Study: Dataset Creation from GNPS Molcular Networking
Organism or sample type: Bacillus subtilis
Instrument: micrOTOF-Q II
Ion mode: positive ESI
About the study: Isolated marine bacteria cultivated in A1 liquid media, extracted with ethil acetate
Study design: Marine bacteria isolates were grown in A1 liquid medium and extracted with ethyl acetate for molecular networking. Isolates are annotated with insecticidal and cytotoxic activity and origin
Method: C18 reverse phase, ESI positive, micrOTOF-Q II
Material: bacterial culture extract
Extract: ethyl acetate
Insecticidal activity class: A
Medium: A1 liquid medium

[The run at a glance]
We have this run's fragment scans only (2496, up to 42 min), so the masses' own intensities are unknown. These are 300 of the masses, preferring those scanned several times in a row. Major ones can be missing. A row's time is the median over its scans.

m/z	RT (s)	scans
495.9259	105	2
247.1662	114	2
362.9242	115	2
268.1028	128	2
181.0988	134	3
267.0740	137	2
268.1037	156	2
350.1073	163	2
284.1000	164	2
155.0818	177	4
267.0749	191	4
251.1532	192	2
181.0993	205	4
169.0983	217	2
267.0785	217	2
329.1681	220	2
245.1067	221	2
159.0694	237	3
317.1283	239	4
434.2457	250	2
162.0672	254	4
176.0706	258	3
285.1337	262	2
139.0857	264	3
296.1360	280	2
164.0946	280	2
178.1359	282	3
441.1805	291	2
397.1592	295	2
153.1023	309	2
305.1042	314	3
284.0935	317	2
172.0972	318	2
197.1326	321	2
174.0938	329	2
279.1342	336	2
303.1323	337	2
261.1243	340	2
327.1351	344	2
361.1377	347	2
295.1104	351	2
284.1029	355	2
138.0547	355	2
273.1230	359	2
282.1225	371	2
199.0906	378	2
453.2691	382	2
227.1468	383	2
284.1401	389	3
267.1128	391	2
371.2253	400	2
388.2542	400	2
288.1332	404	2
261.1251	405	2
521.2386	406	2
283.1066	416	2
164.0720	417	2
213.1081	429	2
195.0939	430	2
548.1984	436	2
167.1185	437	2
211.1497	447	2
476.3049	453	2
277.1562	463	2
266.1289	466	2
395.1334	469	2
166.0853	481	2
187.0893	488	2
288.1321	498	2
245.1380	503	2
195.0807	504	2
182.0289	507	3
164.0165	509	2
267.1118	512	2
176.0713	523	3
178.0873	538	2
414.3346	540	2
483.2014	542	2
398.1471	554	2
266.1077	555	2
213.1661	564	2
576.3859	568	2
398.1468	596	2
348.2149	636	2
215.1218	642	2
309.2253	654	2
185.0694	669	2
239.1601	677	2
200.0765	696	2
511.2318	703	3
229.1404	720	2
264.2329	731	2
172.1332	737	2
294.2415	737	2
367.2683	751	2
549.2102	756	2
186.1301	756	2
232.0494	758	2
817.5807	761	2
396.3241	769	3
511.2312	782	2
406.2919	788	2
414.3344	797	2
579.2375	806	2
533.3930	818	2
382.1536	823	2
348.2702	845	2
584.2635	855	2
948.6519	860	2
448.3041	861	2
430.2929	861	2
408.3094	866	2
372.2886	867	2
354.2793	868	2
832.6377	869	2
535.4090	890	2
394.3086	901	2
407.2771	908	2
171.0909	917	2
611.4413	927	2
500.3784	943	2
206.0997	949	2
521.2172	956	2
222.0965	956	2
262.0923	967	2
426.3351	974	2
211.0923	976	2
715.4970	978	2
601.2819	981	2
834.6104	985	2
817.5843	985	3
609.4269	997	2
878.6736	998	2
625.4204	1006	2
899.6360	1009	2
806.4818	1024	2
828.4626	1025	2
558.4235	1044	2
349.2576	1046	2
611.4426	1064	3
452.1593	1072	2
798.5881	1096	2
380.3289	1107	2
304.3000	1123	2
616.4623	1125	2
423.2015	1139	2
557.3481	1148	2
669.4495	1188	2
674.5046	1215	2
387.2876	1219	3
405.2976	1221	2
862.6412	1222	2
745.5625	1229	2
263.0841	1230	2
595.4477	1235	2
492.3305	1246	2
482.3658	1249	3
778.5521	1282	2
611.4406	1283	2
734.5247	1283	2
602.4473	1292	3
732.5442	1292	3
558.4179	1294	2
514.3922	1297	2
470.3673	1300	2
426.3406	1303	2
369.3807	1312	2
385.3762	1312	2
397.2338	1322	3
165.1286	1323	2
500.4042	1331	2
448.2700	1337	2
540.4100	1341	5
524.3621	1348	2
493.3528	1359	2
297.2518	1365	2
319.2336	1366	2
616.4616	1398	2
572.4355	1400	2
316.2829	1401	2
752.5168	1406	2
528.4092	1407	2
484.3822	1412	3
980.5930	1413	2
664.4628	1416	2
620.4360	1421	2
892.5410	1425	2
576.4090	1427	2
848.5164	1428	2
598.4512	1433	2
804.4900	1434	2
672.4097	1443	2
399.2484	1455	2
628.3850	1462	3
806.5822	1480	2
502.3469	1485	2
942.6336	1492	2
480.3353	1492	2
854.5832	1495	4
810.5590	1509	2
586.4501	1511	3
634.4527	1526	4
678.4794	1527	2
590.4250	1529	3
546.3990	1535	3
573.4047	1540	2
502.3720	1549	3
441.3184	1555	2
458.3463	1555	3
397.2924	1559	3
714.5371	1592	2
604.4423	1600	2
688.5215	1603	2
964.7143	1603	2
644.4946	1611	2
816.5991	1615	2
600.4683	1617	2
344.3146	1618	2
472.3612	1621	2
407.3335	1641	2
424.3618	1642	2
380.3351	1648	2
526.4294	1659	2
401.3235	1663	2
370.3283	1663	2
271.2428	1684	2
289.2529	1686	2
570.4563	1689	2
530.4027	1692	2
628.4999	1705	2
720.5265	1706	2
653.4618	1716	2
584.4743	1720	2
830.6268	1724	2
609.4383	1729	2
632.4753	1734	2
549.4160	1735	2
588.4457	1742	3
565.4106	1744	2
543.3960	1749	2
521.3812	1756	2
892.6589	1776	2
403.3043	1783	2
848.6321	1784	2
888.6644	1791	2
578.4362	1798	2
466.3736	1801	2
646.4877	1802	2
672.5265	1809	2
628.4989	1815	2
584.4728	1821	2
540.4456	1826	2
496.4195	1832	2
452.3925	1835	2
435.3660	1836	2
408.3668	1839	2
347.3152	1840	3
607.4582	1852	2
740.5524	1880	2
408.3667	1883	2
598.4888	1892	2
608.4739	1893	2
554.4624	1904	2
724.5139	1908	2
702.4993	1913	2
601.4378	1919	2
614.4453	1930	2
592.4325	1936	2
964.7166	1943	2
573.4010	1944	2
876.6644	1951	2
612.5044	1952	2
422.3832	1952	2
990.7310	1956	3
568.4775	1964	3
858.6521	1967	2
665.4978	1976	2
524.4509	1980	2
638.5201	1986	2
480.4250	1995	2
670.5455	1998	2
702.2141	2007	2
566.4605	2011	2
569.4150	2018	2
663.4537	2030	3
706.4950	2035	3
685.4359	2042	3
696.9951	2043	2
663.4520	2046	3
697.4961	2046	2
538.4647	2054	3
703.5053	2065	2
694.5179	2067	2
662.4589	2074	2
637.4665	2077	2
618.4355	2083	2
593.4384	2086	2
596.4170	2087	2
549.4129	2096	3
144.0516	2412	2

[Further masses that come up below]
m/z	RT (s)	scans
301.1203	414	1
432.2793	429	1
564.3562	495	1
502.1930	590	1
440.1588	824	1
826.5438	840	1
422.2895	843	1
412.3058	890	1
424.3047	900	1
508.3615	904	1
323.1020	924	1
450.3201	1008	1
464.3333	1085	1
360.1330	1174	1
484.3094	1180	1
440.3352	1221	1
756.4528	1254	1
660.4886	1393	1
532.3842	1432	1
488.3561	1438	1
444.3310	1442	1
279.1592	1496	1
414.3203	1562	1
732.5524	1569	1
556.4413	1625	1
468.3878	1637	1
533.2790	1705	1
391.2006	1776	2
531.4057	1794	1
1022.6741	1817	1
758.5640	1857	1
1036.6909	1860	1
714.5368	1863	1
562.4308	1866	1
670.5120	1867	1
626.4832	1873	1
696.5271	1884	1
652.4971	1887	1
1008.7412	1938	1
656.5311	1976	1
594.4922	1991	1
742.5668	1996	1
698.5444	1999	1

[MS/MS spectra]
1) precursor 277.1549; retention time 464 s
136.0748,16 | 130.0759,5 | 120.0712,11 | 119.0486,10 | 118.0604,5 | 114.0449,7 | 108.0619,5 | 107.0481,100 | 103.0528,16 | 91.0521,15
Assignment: Likely Cyclo(Tyr-Leu), CC(C)CC1NC(=O)C(Cc2ccc(O)cc2)NC1=O or a close isomer (C15H20N2O3, [M+H]+). Confidence 0.76. Likely class: Carboxylic acids and derivatives.
Fragment ions:
  136.0748 = C8H10NO+ (C7H11NO2 lost)
  119.0486 = C8H7O+ (C7H14N2O2 lost)
  107.0481 = C7H7O+ (C8H14N2O2 lost)
  103.0528 = C8H7+ (C7H14N2O3 lost)
  91.0521 = C7H7+ (C8H14N2O3 lost)
Chance of each structure for C15H20N2O3 [M+H]+:
  0.27 Cyclo(Tyr-Leu), CC(C)CC1NC(=O)C(Cc2ccc(O)cc2)NC1=O
  0.14 CCC(C)C1NC(=O)C(Cc2ccc(O)cc2)NC1=O
  0.59 other

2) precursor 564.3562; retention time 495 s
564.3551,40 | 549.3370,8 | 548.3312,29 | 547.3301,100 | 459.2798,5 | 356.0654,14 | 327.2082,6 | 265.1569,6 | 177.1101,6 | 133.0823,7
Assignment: Likely dodecaethylene glycol, OCCOCCOCCOCCOCCOCCOCCOCCOCCOCCOCCOCCO (C24H50O13, [M+NH4]+). Confidence 0.74. Likely class: Organooxygen compounds.
Fragment ions:
  564.3551 = precursor
  547.3301 = C24H51O13+ (NH3 lost)
  459.2798 = C20H43O11+ from *OCCOCCOCCOCCOCCOCCOCCOCCOCCOCCO
  265.1569 = C19H21O+
  177.1101 = C8H17O4+ from *CCOCCOCCOCCO
Chance of each structure for C24H50O13 [M+NH4]+:
  0.74 dodecaethylene glycol, OCCOCCOCCOCCOCCOCCOCCOCCOCCOCCOCCOCCO
  0.26 other

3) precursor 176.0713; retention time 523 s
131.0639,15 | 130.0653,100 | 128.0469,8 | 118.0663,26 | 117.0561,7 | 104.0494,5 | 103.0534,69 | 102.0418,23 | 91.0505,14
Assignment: Tentatively Indole-3-acetic acid, O=C(O)Cc1c[nH]c2ccccc12 (C10H9NO2, [M+H]+). Confidence 0.65. Likely class: Indoles and derivatives. A better scan would help confirm this.
Fragment ions:
  130.0653 = C9H8N+ (CH2O2 lost)
  118.0663 = C8H8N+ (C2H2O2 lost)
  104.0494 = C7H6N+ (C3H4O2 lost)
  103.0534 = C8H7+ (C2H3NO2 lost)
Chance of each structure for C10H9NO2 [M+H]+:
  0.65 Indole-3-acetic acid, O=C(O)Cc1c[nH]c2ccccc12
  0.35 other

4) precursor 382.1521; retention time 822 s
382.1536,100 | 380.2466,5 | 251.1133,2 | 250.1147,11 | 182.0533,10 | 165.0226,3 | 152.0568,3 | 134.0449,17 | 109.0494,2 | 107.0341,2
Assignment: Likely CSc1nc(NCC=C(C)C)c2ncn(C3OC(CO)C(O)C3O)c2n1 (C16H23N5O4S, [M+H]+). Confidence 0.72. Likely class: Purine nucleosides.
Fragment ions:
  382.1536 = precursor
  250.1147 = C12H16N3O3+ (C4H8N2OS lost)
  182.0533 = C7H8N3O3+
  152.0568 = C5H6N5O+
Chance of each structure for C16H23N5O4S [M+H]+:
  0.72 CSc1nc(NCC=C(C)C)c2ncn(C3OC(CO)C(O)C3O)c2n1
  0.28 other

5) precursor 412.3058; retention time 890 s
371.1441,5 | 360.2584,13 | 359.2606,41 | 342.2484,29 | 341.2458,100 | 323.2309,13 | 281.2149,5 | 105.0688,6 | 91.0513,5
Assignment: Tentatively Norcholic acid, CC(CC(=O)O)C1CCC2C3C(O)CC4CC(O)CCC4(C)C3CC(O)C12C (C23H38O5, [M+NH4]+). Confidence 0.58. Likely class: Steroids and steroid derivatives.
Fragment ions:
  359.2606 = C23H35O3+ (2 H2O + NH3 lost)
  341.2458 = C23H33O2+
  105.0688 = C8H9+
Chance of each structure for C23H38O5 [M+NH4]+:
  0.58 Norcholic acid, CC(CC(=O)O)C1CCC2C3C(O)CC4CC(O)CCC4(C)C3CC(O)C12C
  0.08 Noravicholic acid, CC(CC(=O)O)C1C(O)CC2C3C(O)CC4CC(O)CCC4(C)C3CCC21C
  0.05 CC(CCC(=O)O)C1CCC2C1C(O)CC1C2C(O)CC2CC(O)CCC21C
  0.03 CC12CCC(O)CC1CC(O)C1C2CC(O)C2(C)C(CCCC(=O)O)CCC12
  0.03 CC(CCC(=O)O)C1CCC2C3C(O)CC4CC(O)CCC4C3CC(O)C12C
  0.23 other

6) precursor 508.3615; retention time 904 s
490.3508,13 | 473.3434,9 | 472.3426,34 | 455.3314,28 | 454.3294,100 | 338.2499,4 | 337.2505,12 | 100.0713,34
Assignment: Likely Val-CA, CC(C)C(NC(=O)CCC(C)C1CCC2C3C(O)CC4CC(O)CCC4(C)C3CC(O)C12C)C(=O)O or a close isomer (C29H49NO6, [M+H]+). Confidence 0.72. Likely class: Steroids and steroid derivatives.
Fragment ions:
  490.3508 = C29H48NO5+ (H2O lost)
  472.3426 = C29H46NO4+ (2 H2O lost)
  454.3294 = C29H44NO3+ (3 H2O lost)
  338.2499 = C16H36NO6+ (C13H14 lost)

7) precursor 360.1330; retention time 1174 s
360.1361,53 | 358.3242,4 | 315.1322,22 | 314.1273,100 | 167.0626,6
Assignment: Tentatively O=C(NC(Cc1ccccc1)C(=O)O)c1nccc2c1[nH]c1ccccc12 (C21H17N3O3, [M+H]+). Confidence 0.65. Likely class: Carboxylic acids and derivatives.
Fragment ions:
  360.1361 = precursor
  314.1273 = C20H16N3O+ (CH2O2 lost)
Chance of each structure for C21H17N3O3 [M+H]+:
  0.65 O=C(NC(Cc1ccccc1)C(=O)O)c1nccc2c1[nH]c1ccccc12
  0.04 O=C(NC(Cc1ccccc1)C(=O)O)c1cc2c(cn1)[nH]c1ccccc12
  0.31 other

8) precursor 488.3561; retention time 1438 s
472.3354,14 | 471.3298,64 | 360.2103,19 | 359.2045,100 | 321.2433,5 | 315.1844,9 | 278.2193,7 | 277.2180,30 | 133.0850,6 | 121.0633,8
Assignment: Likely CC(C)(C)CC(C)(C)c1ccc(OCCOCCOCCOCCOCCOCCO)cc1 (C26H46O7, [M+NH4]+). Confidence 0.72. Likely class: Benzene and substituted derivatives.
Fragment ions:
  471.3298 = C26H47O7+ (NH3 lost)
  359.2045 = C18H31O7+ from *c1ccc(OCCOCCOCCOCCOCCOCCO)cc1
  121.0633 = C8H9O+
Chance of each structure for C26H46O7 [M+NH4]+:
  0.72 CC(C)(C)CC(C)(C)c1ccc(OCCOCCOCCOCCOCCOCCO)cc1
  0.28 other

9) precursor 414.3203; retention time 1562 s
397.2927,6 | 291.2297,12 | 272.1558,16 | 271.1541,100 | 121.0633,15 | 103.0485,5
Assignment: [M+NH4]+ of C23H40O5; a weak lead is CCCCCCC(C)(C)c1ccc(OCCOCCOCCOCCO)cc1 or something close to it. Confidence 0.51.
Fragment ions:
  397.2927 = C23H41O5+ (NH3 lost)
  271.1541 = C14H23O5+ (C9H21N lost)
  121.0633 = C8H9O+
Chance of each structure for C23H40O5 [M+NH4]+:
  0.41 CCCCCCC(C)(C)c1ccc(OCCOCCOCCOCCO)cc1
  0.59 other

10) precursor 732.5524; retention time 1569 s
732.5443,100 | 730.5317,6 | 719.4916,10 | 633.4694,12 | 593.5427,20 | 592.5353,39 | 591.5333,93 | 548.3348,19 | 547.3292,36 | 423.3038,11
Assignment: PE 35:1, C40H78NO8P, [M+H]+; phosphatidylethanolamine by its class-specific fragments.
Fragment ions:
  732.5443 = precursor
  591.5333 = C38H71O4+ (C2H8NO4P lost)
  548.3348 = C27H51NO8P+ (C13H28 lost)
  423.3038 = C25H43O5+

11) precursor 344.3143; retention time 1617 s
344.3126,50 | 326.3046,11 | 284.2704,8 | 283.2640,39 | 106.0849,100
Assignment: Likely N,N-bis(2-hydroxyethyl)hexadecanamide, CCCCCCCCCCCCCCCC(=O)N(CCO)CCO or a close isomer (C20H41NO3, [M+H]+). Confidence 0.78. Likely class: Fatty Acyls.
Fragment ions:
  326.3046 = C20H40NO2+ (H2O lost)
  283.2640 = C18H35O2+ (C2H7NO lost)
  106.0849 = C4H12NO2+

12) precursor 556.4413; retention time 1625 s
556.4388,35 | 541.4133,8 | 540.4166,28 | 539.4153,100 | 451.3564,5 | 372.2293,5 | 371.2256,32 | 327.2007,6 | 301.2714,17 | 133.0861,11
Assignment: [M+NH4]+ of C28H58O9; a weak lead is Octaethylene glycol monododecyl ether, CCCCCCCCCCCCOCCOCCOCCOCCOCCOCCOCCOCCO or something close to it. Confidence 0.69. Likely class: Organooxygen compounds.
Fragment ions:
  556.4388 = precursor
  539.4153 = C28H59O9+ (NH3 lost)
  451.3564 = C24H51O7+ (C4H11NO2 lost)
  371.2256 = C16H35O9+ (C12H27N lost)
  327.2007 = C14H31O8+
  301.2714 = C18H37O3+
  133.0861 = C6H13O3+

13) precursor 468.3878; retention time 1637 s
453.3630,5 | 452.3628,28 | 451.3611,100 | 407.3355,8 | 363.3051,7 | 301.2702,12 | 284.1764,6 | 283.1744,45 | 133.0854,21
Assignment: [M+NH4]+ of C24H50O7; a weak lead is Hexaethylene glycol monododecyl ether, CCCCCCCCCCCCOCCOCCOCCOCCOCCOCCO or something close to it. Confidence 0.68. Likely class: Organooxygen compounds.
Fragment ions:
  451.3611 = C24H51O7+ (NH3 lost)
  407.3355 = C22H47O6+ (C2H7NO lost)
  363.3051 = C20H43O5+ (C4H11NO2 lost)
  283.1744 = C12H27O7+ (C12H27N lost)

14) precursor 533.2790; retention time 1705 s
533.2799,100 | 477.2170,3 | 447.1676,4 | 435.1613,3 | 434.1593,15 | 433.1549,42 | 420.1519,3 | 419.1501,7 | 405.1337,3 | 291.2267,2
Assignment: Level 3: C35H36N2O3 | [M+H]+ | 2-Anilino-3-methyl-6-(dibutylamino)fluoran or isomer | CCCCN(CCCC)c1ccc2c(c1)Oc1cc(C)c(Nc3ccccc3)cc1C21OC(=O)c2ccccc21. Belongs to Benzopyrans.
Fragment ions:
  533.2799 = precursor
  477.2170 = C31H29N2O3+ (C4H8 lost)
  447.1676 = C29H23N2O3+ (C6H14 lost)
  433.1549 = C28H21N2O3+ (C7H16 lost)

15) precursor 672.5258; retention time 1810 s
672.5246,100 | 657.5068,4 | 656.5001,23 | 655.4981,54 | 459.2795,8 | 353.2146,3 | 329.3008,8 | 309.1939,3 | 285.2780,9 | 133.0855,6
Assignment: [M+NH4]+ of C34H70O11; a weak lead is CCCCCCCCCCCCCCOCCOCCOCCOCCOCCOCCOCCOCCOCCOCCO or something close to it. Confidence 0.54. Likely class: Organooxygen compounds.
Fragment ions:
  672.5246 = precursor
  655.4981 = C34H71O11+ (NH3 lost)
  459.2795 = C20H43O11+
  353.2146 = C16H33O8+
  329.3008 = C20H41O3+
  285.2780 = C18H37O2+
  133.0855 = C6H13O3+

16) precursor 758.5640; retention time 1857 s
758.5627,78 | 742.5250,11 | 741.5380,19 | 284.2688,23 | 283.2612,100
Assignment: [M+NH4]+ of C38H76O13; a weak lead is CCCCCCCCCCCCCCCC(=O)OCCOCCOCCOCCOCCOCCOCCOCCOCCOCCOCCO or something close to it. A better scan would help confirm this. Confidence 0.57.
Fragment ions:
  758.5627 = precursor
  742.5250 = C37H76NO13+ (CH4 lost)
  741.5380 = C38H77O13+ (NH3 lost)
  283.2612 = C18H35O2+

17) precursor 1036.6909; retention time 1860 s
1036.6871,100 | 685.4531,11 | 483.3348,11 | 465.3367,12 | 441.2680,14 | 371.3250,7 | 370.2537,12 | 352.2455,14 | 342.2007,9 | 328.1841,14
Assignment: [M+H]+ of C53H93N7O13; a weak lead is Pumilacidin B, CC(C)CCCCCCCCCC1CC(=O)NC(CCC(=O)O)C(=O)NC(CC(C)C)C(=O)NC(CC(C)C)C(=O)NC(CC(C)C)C(=O)NC(CC(=O)O)C(=O)NC(CC(C)C)C(=O)NC(C(C)C)C(=O)O1 or something close to it. Confidence 0.51.

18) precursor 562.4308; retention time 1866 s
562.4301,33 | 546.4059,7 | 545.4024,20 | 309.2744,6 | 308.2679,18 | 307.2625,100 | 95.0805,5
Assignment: [M+NH4]+ of C30H56O8; a weak lead is CCCCCC=CCC=CCCCCCCCC(=O)OCCOCCOCCOCCOCCOCCO or something close to it. Confidence 0.68. Likely class: Fatty Acyls.
Fragment ions:
  562.4301 = precursor
  545.4024 = C30H57O8+ (NH3 lost)
  309.2744 = C20H37O2+
  307.2625 = C20H35O2+

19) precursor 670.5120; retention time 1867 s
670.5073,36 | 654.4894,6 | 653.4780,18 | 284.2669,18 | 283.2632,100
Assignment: [M+NH4]+ of C34H68O11; a weak lead is CCCCCCCCCCCCCCCC(=O)OCCOCCOCCOCCOCCOCCOCCOCCOCCO or something close to it. Confidence 0.70. Likely class: Fatty Acyls.
Fragment ions:
  670.5073 = precursor
  653.4780 = C34H69O11+ (NH3 lost)
  283.2632 = C18H35O2+

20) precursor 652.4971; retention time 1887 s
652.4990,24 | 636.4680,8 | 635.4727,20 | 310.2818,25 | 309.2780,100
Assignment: [M+NH4]+ of C34H66O10; a weak lead is CCCCCCCCC=CCCCCCCCC(=O)OCCOCCOCCOCCOCCOCCOCCOCCO or something close to it. Confidence 0.61. Likely class: Fatty Acyls.
Fragment ions:
  652.4990 = precursor
  636.4680 = C33H66NO10+ (CH4 lost)
  635.4727 = C34H67O10+ (NH3 lost)
  309.2780 = C20H37O2+

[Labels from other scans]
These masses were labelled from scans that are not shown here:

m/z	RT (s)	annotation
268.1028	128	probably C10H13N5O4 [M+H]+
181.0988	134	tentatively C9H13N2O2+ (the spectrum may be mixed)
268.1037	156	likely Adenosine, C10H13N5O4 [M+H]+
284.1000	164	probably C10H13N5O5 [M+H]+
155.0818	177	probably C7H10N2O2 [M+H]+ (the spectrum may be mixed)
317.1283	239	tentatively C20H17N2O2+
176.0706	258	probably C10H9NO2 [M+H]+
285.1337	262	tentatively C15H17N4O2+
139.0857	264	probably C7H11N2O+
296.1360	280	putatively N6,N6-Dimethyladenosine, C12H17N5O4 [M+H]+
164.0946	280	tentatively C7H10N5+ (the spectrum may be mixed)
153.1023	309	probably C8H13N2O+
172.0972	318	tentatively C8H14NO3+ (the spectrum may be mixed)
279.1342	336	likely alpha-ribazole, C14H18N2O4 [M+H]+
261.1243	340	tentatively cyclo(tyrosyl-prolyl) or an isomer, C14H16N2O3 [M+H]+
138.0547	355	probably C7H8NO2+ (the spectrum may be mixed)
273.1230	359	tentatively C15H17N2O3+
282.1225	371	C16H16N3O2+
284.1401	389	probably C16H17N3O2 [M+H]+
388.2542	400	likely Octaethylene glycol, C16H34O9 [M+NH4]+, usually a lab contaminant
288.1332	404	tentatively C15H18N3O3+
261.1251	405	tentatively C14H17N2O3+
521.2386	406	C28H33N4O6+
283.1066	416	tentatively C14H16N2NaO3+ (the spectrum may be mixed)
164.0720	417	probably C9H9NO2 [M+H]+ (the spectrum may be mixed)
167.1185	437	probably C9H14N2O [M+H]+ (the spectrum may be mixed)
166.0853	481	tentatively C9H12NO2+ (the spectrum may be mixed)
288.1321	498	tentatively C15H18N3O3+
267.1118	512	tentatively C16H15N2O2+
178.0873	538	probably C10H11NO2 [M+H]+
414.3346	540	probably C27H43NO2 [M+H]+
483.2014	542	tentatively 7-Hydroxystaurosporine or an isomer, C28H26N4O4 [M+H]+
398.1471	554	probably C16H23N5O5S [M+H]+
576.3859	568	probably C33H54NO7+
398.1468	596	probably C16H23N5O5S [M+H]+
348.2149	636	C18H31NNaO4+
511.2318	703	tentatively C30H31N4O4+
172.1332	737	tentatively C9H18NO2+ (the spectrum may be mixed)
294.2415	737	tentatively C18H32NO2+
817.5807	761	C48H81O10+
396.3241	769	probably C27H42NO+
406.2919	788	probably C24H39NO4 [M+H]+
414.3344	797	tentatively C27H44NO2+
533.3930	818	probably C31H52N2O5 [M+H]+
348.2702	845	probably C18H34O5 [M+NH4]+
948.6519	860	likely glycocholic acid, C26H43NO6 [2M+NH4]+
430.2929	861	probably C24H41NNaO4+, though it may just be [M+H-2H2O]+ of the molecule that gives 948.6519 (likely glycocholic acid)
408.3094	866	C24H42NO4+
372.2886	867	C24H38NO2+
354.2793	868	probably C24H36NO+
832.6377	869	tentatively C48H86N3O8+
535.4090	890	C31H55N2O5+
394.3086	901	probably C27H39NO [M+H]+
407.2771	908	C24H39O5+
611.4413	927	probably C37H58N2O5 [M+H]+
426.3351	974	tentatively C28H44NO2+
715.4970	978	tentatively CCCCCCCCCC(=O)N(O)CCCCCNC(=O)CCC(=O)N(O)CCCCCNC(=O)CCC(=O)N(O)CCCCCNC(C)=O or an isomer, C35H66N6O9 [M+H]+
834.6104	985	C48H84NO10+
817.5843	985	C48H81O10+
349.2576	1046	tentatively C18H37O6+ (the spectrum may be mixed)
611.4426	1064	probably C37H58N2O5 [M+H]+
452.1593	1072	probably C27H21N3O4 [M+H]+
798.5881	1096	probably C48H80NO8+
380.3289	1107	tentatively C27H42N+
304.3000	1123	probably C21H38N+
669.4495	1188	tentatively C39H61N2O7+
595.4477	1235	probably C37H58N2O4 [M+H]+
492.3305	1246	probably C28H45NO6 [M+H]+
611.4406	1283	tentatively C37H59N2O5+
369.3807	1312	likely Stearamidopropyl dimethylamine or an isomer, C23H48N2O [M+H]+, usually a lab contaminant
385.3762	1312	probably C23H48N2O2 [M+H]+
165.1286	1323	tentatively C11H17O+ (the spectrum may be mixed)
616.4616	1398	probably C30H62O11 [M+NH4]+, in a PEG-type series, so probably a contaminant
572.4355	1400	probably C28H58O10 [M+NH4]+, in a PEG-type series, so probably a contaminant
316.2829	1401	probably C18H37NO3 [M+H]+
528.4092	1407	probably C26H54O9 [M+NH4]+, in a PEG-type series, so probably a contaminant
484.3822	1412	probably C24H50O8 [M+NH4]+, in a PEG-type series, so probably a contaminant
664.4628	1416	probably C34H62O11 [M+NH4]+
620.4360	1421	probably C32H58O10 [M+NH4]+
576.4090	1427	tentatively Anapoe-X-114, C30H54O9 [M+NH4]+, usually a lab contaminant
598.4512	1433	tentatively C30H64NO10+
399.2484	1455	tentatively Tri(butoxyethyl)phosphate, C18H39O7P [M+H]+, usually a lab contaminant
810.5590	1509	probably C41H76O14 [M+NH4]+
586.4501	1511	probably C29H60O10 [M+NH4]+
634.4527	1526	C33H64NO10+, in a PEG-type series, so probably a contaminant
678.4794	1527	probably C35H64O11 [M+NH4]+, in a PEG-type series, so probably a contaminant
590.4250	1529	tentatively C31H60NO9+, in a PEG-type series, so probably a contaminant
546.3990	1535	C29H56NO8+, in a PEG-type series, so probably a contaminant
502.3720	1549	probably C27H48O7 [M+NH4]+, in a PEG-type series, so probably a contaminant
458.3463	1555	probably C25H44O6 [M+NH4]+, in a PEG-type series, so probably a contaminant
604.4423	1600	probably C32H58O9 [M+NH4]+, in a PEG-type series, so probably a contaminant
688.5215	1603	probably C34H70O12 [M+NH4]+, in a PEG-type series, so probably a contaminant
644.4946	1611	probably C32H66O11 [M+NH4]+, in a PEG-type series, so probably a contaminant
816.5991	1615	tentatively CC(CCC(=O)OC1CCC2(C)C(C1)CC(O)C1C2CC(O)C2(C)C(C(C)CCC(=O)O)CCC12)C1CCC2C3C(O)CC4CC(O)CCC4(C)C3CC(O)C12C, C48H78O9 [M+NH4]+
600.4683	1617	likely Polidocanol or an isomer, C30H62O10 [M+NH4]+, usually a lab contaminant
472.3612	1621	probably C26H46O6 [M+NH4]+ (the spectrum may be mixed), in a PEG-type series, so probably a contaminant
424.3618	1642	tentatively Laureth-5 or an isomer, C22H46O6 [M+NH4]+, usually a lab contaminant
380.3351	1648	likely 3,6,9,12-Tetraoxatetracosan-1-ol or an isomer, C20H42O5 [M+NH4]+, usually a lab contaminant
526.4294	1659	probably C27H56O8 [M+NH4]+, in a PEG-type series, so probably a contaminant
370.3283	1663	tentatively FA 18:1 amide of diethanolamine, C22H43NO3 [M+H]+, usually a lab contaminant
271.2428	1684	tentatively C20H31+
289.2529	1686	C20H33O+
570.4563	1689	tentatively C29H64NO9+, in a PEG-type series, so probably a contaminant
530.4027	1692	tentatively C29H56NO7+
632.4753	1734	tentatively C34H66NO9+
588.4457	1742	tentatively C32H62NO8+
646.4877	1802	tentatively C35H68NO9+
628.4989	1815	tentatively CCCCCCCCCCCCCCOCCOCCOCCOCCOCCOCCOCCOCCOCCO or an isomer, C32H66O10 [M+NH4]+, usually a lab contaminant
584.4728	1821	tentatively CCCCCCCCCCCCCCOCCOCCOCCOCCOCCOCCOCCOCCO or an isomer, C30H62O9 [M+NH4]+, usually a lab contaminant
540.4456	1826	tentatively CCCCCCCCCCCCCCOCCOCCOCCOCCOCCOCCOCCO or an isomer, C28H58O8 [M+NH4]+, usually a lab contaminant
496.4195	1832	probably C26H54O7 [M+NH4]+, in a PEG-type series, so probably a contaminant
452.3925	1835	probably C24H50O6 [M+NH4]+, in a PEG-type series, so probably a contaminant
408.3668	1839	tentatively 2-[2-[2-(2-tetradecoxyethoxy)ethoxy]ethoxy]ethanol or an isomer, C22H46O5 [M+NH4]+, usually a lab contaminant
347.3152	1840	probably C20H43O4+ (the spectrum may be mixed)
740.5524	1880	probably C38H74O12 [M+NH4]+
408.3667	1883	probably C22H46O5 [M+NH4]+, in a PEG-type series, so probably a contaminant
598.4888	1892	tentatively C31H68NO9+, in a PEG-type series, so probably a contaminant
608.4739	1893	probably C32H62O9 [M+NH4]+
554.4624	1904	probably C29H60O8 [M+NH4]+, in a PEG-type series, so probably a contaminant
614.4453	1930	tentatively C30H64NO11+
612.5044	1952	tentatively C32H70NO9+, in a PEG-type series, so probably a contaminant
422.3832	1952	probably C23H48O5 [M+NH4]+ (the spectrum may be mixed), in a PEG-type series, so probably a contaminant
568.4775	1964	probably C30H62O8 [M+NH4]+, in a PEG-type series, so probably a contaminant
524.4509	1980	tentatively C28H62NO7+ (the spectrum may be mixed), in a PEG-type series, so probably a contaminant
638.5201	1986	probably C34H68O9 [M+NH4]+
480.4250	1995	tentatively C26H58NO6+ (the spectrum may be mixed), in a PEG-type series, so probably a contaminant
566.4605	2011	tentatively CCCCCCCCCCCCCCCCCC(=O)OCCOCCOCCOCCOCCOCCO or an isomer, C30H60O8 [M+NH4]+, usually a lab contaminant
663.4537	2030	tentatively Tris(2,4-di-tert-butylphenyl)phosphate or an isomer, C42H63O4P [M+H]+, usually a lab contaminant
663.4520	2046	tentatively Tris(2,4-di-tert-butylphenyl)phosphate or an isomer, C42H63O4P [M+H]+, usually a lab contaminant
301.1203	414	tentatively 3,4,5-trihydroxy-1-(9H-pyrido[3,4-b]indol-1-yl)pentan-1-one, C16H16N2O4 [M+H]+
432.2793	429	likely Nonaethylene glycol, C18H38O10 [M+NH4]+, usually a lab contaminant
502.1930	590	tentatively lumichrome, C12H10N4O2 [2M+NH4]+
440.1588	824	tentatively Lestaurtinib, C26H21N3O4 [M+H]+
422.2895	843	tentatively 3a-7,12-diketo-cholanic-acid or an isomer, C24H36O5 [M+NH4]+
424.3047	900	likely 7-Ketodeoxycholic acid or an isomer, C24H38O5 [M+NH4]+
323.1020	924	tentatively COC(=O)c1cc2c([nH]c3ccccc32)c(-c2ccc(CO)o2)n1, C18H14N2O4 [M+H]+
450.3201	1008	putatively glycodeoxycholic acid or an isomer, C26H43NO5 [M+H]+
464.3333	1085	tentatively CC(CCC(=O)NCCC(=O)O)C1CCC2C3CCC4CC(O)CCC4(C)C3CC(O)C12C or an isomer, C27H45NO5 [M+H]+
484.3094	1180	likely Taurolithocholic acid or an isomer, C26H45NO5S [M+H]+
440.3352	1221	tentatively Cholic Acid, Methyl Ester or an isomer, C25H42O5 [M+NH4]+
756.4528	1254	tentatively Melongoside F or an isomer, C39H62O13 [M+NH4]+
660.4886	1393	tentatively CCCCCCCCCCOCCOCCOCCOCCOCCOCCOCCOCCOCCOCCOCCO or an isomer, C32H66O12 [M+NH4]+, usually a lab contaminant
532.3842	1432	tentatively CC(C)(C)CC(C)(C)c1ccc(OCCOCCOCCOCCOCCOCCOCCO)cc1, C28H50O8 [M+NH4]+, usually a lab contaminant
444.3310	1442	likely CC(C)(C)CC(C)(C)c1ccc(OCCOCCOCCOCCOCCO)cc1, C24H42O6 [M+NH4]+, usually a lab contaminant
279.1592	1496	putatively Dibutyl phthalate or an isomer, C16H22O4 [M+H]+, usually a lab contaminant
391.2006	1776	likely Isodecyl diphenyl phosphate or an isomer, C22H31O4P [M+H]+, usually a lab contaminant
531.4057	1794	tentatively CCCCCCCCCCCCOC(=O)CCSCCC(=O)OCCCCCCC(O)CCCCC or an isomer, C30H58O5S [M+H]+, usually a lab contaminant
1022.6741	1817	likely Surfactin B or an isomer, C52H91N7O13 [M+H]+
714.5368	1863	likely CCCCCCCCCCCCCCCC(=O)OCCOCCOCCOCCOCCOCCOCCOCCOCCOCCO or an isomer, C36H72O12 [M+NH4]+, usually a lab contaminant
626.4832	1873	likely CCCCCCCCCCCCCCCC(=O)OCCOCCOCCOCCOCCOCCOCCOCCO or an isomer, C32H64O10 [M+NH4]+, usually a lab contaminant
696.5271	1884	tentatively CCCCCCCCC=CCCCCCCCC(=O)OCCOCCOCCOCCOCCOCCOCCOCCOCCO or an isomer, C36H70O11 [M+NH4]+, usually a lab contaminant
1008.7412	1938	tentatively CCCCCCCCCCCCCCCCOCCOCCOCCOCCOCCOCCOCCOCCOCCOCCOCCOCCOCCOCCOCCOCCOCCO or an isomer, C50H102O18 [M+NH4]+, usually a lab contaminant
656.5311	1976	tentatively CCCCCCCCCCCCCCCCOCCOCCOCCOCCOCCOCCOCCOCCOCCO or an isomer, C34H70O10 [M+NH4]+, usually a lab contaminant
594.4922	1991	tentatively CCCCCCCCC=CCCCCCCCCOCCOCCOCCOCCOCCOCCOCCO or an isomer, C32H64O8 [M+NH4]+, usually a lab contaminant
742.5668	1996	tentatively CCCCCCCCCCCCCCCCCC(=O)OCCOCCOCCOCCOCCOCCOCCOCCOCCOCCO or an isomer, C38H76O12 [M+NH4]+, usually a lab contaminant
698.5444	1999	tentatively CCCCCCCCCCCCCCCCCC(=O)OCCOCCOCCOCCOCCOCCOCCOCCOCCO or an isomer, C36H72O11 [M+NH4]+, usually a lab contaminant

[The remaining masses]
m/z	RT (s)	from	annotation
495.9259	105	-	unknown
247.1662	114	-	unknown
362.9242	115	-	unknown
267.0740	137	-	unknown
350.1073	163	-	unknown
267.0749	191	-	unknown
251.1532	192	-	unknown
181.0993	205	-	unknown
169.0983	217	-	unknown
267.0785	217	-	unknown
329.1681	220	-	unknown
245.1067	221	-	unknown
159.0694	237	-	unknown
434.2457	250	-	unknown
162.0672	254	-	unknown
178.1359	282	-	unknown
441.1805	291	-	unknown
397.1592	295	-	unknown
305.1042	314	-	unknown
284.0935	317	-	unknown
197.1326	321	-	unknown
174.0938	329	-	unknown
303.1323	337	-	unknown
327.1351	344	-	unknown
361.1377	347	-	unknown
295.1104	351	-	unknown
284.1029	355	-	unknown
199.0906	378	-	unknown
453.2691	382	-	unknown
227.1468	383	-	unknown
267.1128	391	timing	probably [M+H-NH3]+ of the molecule that gives 284.1401 (C16H17N3O2)
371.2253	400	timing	probably [M+H]+ of the molecule that gives 388.2542 (likely Octaethylene glycol), usually a lab contaminant
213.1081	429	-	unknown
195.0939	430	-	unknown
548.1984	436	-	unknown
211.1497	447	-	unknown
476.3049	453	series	likely a PEG-type polymer or detergent, one of a series 44.026 Da apart in neutral mass
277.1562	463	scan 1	likely Cyclo(Tyr-Leu) or an isomer, C15H20N2O3 [M+H]+
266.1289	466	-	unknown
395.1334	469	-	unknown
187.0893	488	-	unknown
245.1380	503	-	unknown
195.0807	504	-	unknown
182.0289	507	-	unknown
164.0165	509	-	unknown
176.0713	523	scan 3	tentatively Indole-3-acetic acid, C10H9NO2 [M+H]+
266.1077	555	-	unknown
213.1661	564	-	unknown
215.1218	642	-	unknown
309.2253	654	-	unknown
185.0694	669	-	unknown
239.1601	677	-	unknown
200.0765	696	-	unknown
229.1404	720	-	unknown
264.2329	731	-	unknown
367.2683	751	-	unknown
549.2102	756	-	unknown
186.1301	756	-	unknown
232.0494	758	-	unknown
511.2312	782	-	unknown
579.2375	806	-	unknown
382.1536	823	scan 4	likely CSc1nc(NCC=C(C)C)c2ncn(C3OC(CO)C(O)C3O)c2n1, C16H23N5O4S [M+H]+
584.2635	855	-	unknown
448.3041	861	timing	probably [M+H-H2O]+ of the molecule that gives 948.6519 (likely glycocholic acid)
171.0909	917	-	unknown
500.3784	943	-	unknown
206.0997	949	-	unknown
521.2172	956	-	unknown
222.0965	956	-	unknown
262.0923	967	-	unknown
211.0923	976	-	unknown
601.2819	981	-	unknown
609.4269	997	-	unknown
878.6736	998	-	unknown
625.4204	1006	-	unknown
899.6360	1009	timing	probably [2M+H]+ of the molecule that gives 450.3201 (putatively glycodeoxycholic acid or an isomer)
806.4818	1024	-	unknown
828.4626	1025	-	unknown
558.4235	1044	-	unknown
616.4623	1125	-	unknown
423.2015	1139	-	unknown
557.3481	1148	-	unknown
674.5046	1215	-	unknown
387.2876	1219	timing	probably [M+H-2H2O]+ of the molecule that gives 440.3352 (tentatively Cholic Acid, Methyl Ester or an isomer)
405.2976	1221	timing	probably [M+H-H2O]+ of the molecule that gives 440.3352 (tentatively Cholic Acid, Methyl Ester or an isomer)
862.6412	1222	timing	probably [2M+NH4]+ of the molecule that gives 440.3352 (tentatively Cholic Acid, Methyl Ester or an isomer)
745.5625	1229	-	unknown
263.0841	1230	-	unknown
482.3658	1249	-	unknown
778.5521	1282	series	likely a PEG-type polymer or detergent, one of a series 44.026 Da apart in neutral mass
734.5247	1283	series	likely a PEG-type polymer or detergent, one of a series 44.026 Da apart in neutral mass
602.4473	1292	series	likely a PEG-type polymer or detergent, one of a series 44.026 Da apart in neutral mass
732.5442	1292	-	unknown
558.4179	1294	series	likely a PEG-type polymer or detergent, one of a series 44.026 Da apart in neutral mass
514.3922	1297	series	likely a PEG-type polymer or detergent, one of a series 44.026 Da apart in neutral mass
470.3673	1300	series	likely a PEG-type polymer or detergent, one of a series 44.026 Da apart in neutral mass
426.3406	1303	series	likely a PEG-type polymer or detergent, one of a series 44.026 Da apart in neutral mass
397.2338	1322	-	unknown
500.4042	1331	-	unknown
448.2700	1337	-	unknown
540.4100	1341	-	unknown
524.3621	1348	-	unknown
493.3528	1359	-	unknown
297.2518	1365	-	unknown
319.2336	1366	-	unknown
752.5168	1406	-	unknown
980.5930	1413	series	likely a PEG-type polymer or detergent, one of a series 44.026 Da apart in neutral mass
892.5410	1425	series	likely a PEG-type polymer or detergent, one of a series 44.026 Da apart in neutral mass
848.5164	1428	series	likely a PEG-type polymer or detergent, one of a series 44.026 Da apart in neutral mass
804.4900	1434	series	likely a PEG-type polymer or detergent, one of a series 44.026 Da apart in neutral mass
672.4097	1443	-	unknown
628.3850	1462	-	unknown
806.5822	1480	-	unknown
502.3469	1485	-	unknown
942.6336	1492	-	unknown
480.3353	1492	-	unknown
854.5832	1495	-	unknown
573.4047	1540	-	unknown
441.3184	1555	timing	probably [M+H]+ of the molecule that gives 458.3463 (C25H44O6), in a PEG-type series, so probably a contaminant
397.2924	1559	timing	probably [M+H]+ of the molecule that gives 414.3203 (tentatively CCCCCCC(C)(C)c1ccc(OCCOCCOCCOCCO)cc1 or an isomer), usually a lab contaminant
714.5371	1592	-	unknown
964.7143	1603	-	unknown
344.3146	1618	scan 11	likely N,N-bis(2-hydroxyethyl)hexadecanamide or an isomer, C20H41NO3 [M+H]+, usually a lab contaminant
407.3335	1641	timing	probably [M+H]+ of the molecule that gives 424.3618 (tentatively Laureth-5 or an isomer), usually a lab contaminant
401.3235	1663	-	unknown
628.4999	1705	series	likely a PEG-type polymer or detergent, one of a series 44.026 Da apart in neutral mass
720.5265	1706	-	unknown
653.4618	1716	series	likely a PEG-type polymer or detergent, one of a series 44.026 Da apart in neutral mass
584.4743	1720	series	likely a PEG-type polymer or detergent, one of a series 44.026 Da apart in neutral mass
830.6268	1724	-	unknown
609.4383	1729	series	likely a PEG-type polymer or detergent, one of a series 44.026 Da apart in neutral mass
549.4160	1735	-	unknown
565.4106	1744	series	likely a PEG-type polymer or detergent, one of a series 44.026 Da apart in neutral mass
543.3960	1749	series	likely a PEG-type polymer or detergent, one of a series 44.026 Da apart in neutral mass
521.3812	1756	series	likely a PEG-type polymer or detergent, one of a series 44.026 Da apart in neutral mass
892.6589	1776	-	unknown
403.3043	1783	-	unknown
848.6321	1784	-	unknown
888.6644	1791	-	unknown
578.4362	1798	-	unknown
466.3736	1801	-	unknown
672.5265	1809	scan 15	tentatively CCCCCCCCCCCCCCOCCOCCOCCOCCOCCOCCOCCOCCOCCOCCO or an isomer, C34H70O11 [M+NH4]+, usually a lab contaminant
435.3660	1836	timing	probably [M+H]+ of the molecule that gives 452.3925 (C24H50O6), in a PEG-type series, so probably a contaminant
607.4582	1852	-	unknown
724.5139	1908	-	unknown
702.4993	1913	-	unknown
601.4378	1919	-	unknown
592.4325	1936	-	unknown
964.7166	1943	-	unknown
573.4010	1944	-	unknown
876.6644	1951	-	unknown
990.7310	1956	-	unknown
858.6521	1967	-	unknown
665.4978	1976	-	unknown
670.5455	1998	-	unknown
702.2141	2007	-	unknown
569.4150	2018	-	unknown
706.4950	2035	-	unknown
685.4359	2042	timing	probably [M+Na]+ of the molecule that gives 663.4520 (tentatively Tris(2,4-di-tert-butylphenyl)phosphate or an isomer), usually a lab contaminant
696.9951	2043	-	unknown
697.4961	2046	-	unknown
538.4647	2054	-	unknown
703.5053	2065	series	likely a PEG-type polymer or detergent, one of a series 44.026 Da apart in neutral mass
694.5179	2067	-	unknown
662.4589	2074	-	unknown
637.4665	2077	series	likely a PEG-type polymer or detergent, one of a series 44.026 Da apart in neutral mass
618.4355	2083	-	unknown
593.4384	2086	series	likely a PEG-type polymer or detergent, one of a series 44.026 Da apart in neutral mass
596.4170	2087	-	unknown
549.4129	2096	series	likely a PEG-type polymer or detergent, one of a series 44.026 Da apart in neutral mass
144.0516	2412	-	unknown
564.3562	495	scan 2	likely dodecaethylene glycol, C24H50O13 [M+NH4]+, usually a lab contaminant
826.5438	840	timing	probably [2M+NH4]+ of the molecule that gives 422.2895 (tentatively 3a-7,12-diketo-cholanic-acid or an isomer)
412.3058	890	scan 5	tentatively Norcholic acid, C23H38O5 [M+NH4]+
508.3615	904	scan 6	likely Val-CA or an isomer, C29H49NO6 [M+H]+
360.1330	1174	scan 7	tentatively O=C(NC(Cc1ccccc1)C(=O)O)c1nccc2c1[nH]c1ccccc12, C21H17N3O3 [M+H]+
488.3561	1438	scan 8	likely CC(C)(C)CC(C)(C)c1ccc(OCCOCCOCCOCCOCCOCCO)cc1, C26H46O7 [M+NH4]+, usually a lab contaminant
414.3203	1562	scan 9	tentatively CCCCCCC(C)(C)c1ccc(OCCOCCOCCOCCO)cc1 or an isomer, C23H40O5 [M+NH4]+, usually a lab contaminant
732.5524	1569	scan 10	PE 35:1, C40H78NO8P [M+H]+, though it lies in a PEG-type series
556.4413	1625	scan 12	tentatively Octaethylene glycol monododecyl ether or an isomer, C28H58O9 [M+NH4]+, usually a lab contaminant
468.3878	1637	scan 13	tentatively Hexaethylene glycol monododecyl ether or an isomer, C24H50O7 [M+NH4]+, usually a lab contaminant
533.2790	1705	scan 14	tentatively 2-Anilino-3-methyl-6-(dibutylamino)fluoran or an isomer, C35H36N2O3 [M+H]+, usually a lab contaminant
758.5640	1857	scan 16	tentatively CCCCCCCCCCCCCCCC(=O)OCCOCCOCCOCCOCCOCCOCCOCCOCCOCCOCCO or an isomer, C38H76O13 [M+NH4]+, usually a lab contaminant
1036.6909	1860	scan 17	tentatively Pumilacidin B or an isomer, C53H93N7O13 [M+H]+
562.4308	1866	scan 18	tentatively CCCCCC=CCC=CCCCCCCCC(=O)OCCOCCOCCOCCOCCOCCO or an isomer, C30H56O8 [M+NH4]+, usually a lab contaminant
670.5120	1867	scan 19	tentatively CCCCCCCCCCCCCCCC(=O)OCCOCCOCCOCCOCCOCCOCCOCCOCCO or an isomer, C34H68O11 [M+NH4]+, usually a lab contaminant
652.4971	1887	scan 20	tentatively CCCCCCCCC=CCCCCCCCC(=O)OCCOCCOCCOCCOCCOCCOCCOCCO or an isomer, C34H66O10 [M+NH4]+, usually a lab contaminant

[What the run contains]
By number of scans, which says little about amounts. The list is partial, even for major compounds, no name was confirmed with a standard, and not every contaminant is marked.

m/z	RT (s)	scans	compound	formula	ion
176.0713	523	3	tentatively Indole-3-acetic acid	C10H9NO2	[M+H]+
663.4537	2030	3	tentatively Tris(2,4-di-tert-butylphenyl)phosphate or an isomer, usually a lab contaminant	C42H63O4P	[M+H]+
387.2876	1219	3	tentatively Cholic Acid, Methyl Ester or an isomer	C25H42O5	probably [M+H-2H2O]+
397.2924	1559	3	tentatively CCCCCCC(C)(C)c1ccc(OCCOCCOCCOCCO)cc1 or an isomer, usually a lab contaminant	C23H40O5	probably [M+H]+
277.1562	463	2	likely Cyclo(Tyr-Leu) or an isomer	C15H20N2O3	[M+H]+
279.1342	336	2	likely alpha-ribazole	C14H18N2O4	[M+H]+
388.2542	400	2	likely Octaethylene glycol, usually a lab contaminant	C16H34O9	[M+NH4]+
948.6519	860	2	likely glycocholic acid	C26H43NO6	[2M+NH4]+
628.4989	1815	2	tentatively CCCCCCCCCCCCCCOCCOCCOCCOCCOCCOCCOCCOCCOCCO or an isomer, usually a lab contaminant	C32H66O10	[M+NH4]+
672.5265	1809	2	tentatively CCCCCCCCCCCCCCOCCOCCOCCOCCOCCOCCOCCOCCOCCOCCO or an isomer, usually a lab contaminant	C34H70O11	[M+NH4]+
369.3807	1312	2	likely Stearamidopropyl dimethylamine or an isomer, usually a lab contaminant	C23H48N2O	[M+H]+
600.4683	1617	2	likely Polidocanol or an isomer, usually a lab contaminant	C30H62O10	[M+NH4]+
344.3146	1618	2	likely N,N-bis(2-hydroxyethyl)hexadecanamide or an isomer, usually a lab contaminant	C20H41NO3	[M+H]+
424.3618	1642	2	tentatively Laureth-5 or an isomer, usually a lab contaminant	C22H46O6	[M+NH4]+
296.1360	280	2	putatively N6,N6-Dimethyladenosine	C12H17N5O4	[M+H]+
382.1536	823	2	likely CSc1nc(NCC=C(C)C)c2ncn(C3OC(CO)C(O)C3O)c2n1	C16H23N5O4S	[M+H]+
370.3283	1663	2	tentatively FA 18:1 amide of diethanolamine, usually a lab contaminant	C22H43NO3	[M+H]+
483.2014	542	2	tentatively 7-Hydroxystaurosporine or an isomer	C28H26N4O4	[M+H]+
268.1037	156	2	likely Adenosine	C10H13N5O4	[M+H]+
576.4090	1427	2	tentatively Anapoe-X-114, usually a lab contaminant	C30H54O9	[M+NH4]+
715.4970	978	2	tentatively CCCCCCCCCC(=O)N(O)CCCCCNC(=O)CCC(=O)N(O)CCCCCNC(=O)CCC(=O)N(O)CCCCCNC(C)=O or an isomer	C35H66N6O9	[M+H]+
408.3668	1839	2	tentatively 2-[2-[2-(2-tetradecoxyethoxy)ethoxy]ethoxy]ethanol or an isomer, usually a lab contaminant	C22H46O5	[M+NH4]+
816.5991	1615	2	tentatively CC(CCC(=O)OC1CCC2(C)C(C1)CC(O)C1C2CC(O)C2(C)C(C(C)CCC(=O)O)CCC12)C1CCC2C3C(O)CC4CC(O)CCC4(C)C3CC(O)C12C	C48H78O9	[M+NH4]+
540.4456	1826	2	tentatively CCCCCCCCCCCCCCOCCOCCOCCOCCOCCOCCOCCO or an isomer, usually a lab contaminant	C28H58O8	[M+NH4]+
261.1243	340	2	tentatively cyclo(tyrosyl-prolyl) or an isomer	C14H16N2O3	[M+H]+
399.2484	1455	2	tentatively Tri(butoxyethyl)phosphate, usually a lab contaminant	C18H39O7P	[M+H]+
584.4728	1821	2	tentatively CCCCCCCCCCCCCCOCCOCCOCCOCCOCCOCCOCCOCCO or an isomer, usually a lab contaminant	C30H62O9	[M+NH4]+
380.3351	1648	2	likely 3,6,9,12-Tetraoxatetracosan-1-ol or an isomer, usually a lab contaminant	C20H42O5	[M+NH4]+
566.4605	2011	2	tentatively CCCCCCCCCCCCCCCCCC(=O)OCCOCCOCCOCCOCCOCCO or an isomer, usually a lab contaminant	C30H60O8	[M+NH4]+
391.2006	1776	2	likely Isodecyl diphenyl phosphate or an isomer, usually a lab contaminant	C22H31O4P	[M+H]+
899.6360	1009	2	putatively glycodeoxycholic acid or an isomer	C26H43NO5	probably [2M+H]+
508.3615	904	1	likely Val-CA or an isomer	C29H49NO6	[M+H]+
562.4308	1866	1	tentatively CCCCCC=CCC=CCCCCCCCC(=O)OCCOCCOCCOCCOCCOCCO or an isomer, usually a lab contaminant	C30H56O8	[M+NH4]+
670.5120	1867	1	tentatively CCCCCCCCCCCCCCCC(=O)OCCOCCOCCOCCOCCOCCOCCOCCOCCO or an isomer, usually a lab contaminant	C34H68O11	[M+NH4]+
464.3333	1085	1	tentatively CC(CCC(=O)NCCC(=O)O)C1CCC2C3CCC4CC(O)CCC4(C)C3CC(O)C12C or an isomer	C27H45NO5	[M+H]+
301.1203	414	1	tentatively 3,4,5-trihydroxy-1-(9H-pyrido[3,4-b]indol-1-yl)pentan-1-one	C16H16N2O4	[M+H]+
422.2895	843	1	tentatively 3a-7,12-diketo-cholanic-acid or an isomer	C24H36O5	[M+NH4]+
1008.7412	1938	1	tentatively CCCCCCCCCCCCCCCCOCCOCCOCCOCCOCCOCCOCCOCCOCCOCCOCCOCCOCCOCCOCCOCCOCCO or an isomer, usually a lab contaminant	C50H102O18	[M+NH4]+
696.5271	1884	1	tentatively CCCCCCCCC=CCCCCCCCC(=O)OCCOCCOCCOCCOCCOCCOCCOCCOCCO or an isomer, usually a lab contaminant	C36H70O11	[M+NH4]+
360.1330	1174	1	tentatively O=C(NC(Cc1ccccc1)C(=O)O)c1nccc2c1[nH]c1ccccc12	C21H17N3O3	[M+H]+
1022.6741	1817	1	likely Surfactin B or an isomer	C52H91N7O13	[M+H]+
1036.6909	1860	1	tentatively Pumilacidin B or an isomer	C53H93N7O13	[M+H]+
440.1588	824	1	tentatively Lestaurtinib	C26H21N3O4	[M+H]+
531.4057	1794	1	tentatively CCCCCCCCCCCCOC(=O)CCSCCC(=O)OCCCCCCC(O)CCCCC or an isomer, usually a lab contaminant	C30H58O5S	[M+H]+
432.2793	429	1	likely Nonaethylene glycol, usually a lab contaminant	C18H38O10	[M+NH4]+
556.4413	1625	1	tentatively Octaethylene glycol monododecyl ether or an isomer, usually a lab contaminant	C28H58O9	[M+NH4]+
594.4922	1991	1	tentatively CCCCCCCCC=CCCCCCCCCOCCOCCOCCOCCOCCOCCOCCO or an isomer, usually a lab contaminant	C32H64O8	[M+NH4]+
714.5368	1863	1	likely CCCCCCCCCCCCCCCC(=O)OCCOCCOCCOCCOCCOCCOCCOCCOCCOCCO or an isomer, usually a lab contaminant	C36H72O12	[M+NH4]+
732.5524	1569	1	PE 35:1	C40H78NO8P	[M+H]+
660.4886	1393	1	tentatively CCCCCCCCCCOCCOCCOCCOCCOCCOCCOCCOCCOCCOCCOCCO or an isomer, usually a lab contaminant	C32H66O12	[M+NH4]+
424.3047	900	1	likely 7-Ketodeoxycholic acid or an isomer	C24H38O5	[M+NH4]+
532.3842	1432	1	tentatively CC(C)(C)CC(C)(C)c1ccc(OCCOCCOCCOCCOCCOCCOCCO)cc1, usually a lab contaminant	C28H50O8	[M+NH4]+
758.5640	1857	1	tentatively CCCCCCCCCCCCCCCC(=O)OCCOCCOCCOCCOCCOCCOCCOCCOCCOCCOCCO or an isomer, usually a lab contaminant	C38H76O13	[M+NH4]+
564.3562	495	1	likely dodecaethylene glycol, usually a lab contaminant	C24H50O13	[M+NH4]+
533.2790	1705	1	tentatively 2-Anilino-3-methyl-6-(dibutylamino)fluoran or an isomer, usually a lab contaminant	C35H36N2O3	[M+H]+
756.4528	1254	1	tentatively Melongoside F or an isomer	C39H62O13	[M+NH4]+
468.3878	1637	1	tentatively Hexaethylene glycol monododecyl ether or an isomer, usually a lab contaminant	C24H50O7	[M+NH4]+
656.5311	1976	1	tentatively CCCCCCCCCCCCCCCCOCCOCCOCCOCCOCCOCCOCCOCCOCCO or an isomer, usually a lab contaminant	C34H70O10	[M+NH4]+
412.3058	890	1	tentatively Norcholic acid	C23H38O5	[M+NH4]+
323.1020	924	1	tentatively COC(=O)c1cc2c([nH]c3ccccc32)c(-c2ccc(CO)o2)n1	C18H14N2O4	[M+H]+
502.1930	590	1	tentatively lumichrome	C12H10N4O2	[2M+NH4]+
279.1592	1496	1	putatively Dibutyl phthalate or an isomer, usually a lab contaminant	C16H22O4	[M+H]+
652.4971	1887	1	tentatively CCCCCCCCC=CCCCCCCCC(=O)OCCOCCOCCOCCOCCOCCOCCOCCO or an isomer, usually a lab contaminant	C34H66O10	[M+NH4]+
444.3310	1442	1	likely CC(C)(C)CC(C)(C)c1ccc(OCCOCCOCCOCCOCCO)cc1, usually a lab contaminant	C24H42O6	[M+NH4]+
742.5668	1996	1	tentatively CCCCCCCCCCCCCCCCCC(=O)OCCOCCOCCOCCOCCOCCOCCOCCOCCOCCO or an isomer, usually a lab contaminant	C38H76O12	[M+NH4]+
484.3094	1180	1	likely Taurolithocholic acid or an isomer	C26H45NO5S	[M+H]+
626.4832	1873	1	likely CCCCCCCCCCCCCCCC(=O)OCCOCCOCCOCCOCCOCCOCCOCCO or an isomer, usually a lab contaminant	C32H64O10	[M+NH4]+
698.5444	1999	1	tentatively CCCCCCCCCCCCCCCCCC(=O)OCCOCCOCCOCCOCCOCCOCCOCCOCCO or an isomer, usually a lab contaminant	C36H72O11	[M+NH4]+
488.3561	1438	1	likely CC(C)(C)CC(C)(C)c1ccc(OCCOCCOCCOCCOCCOCCO)cc1, usually a lab contaminant	C26H46O7	[M+NH4]+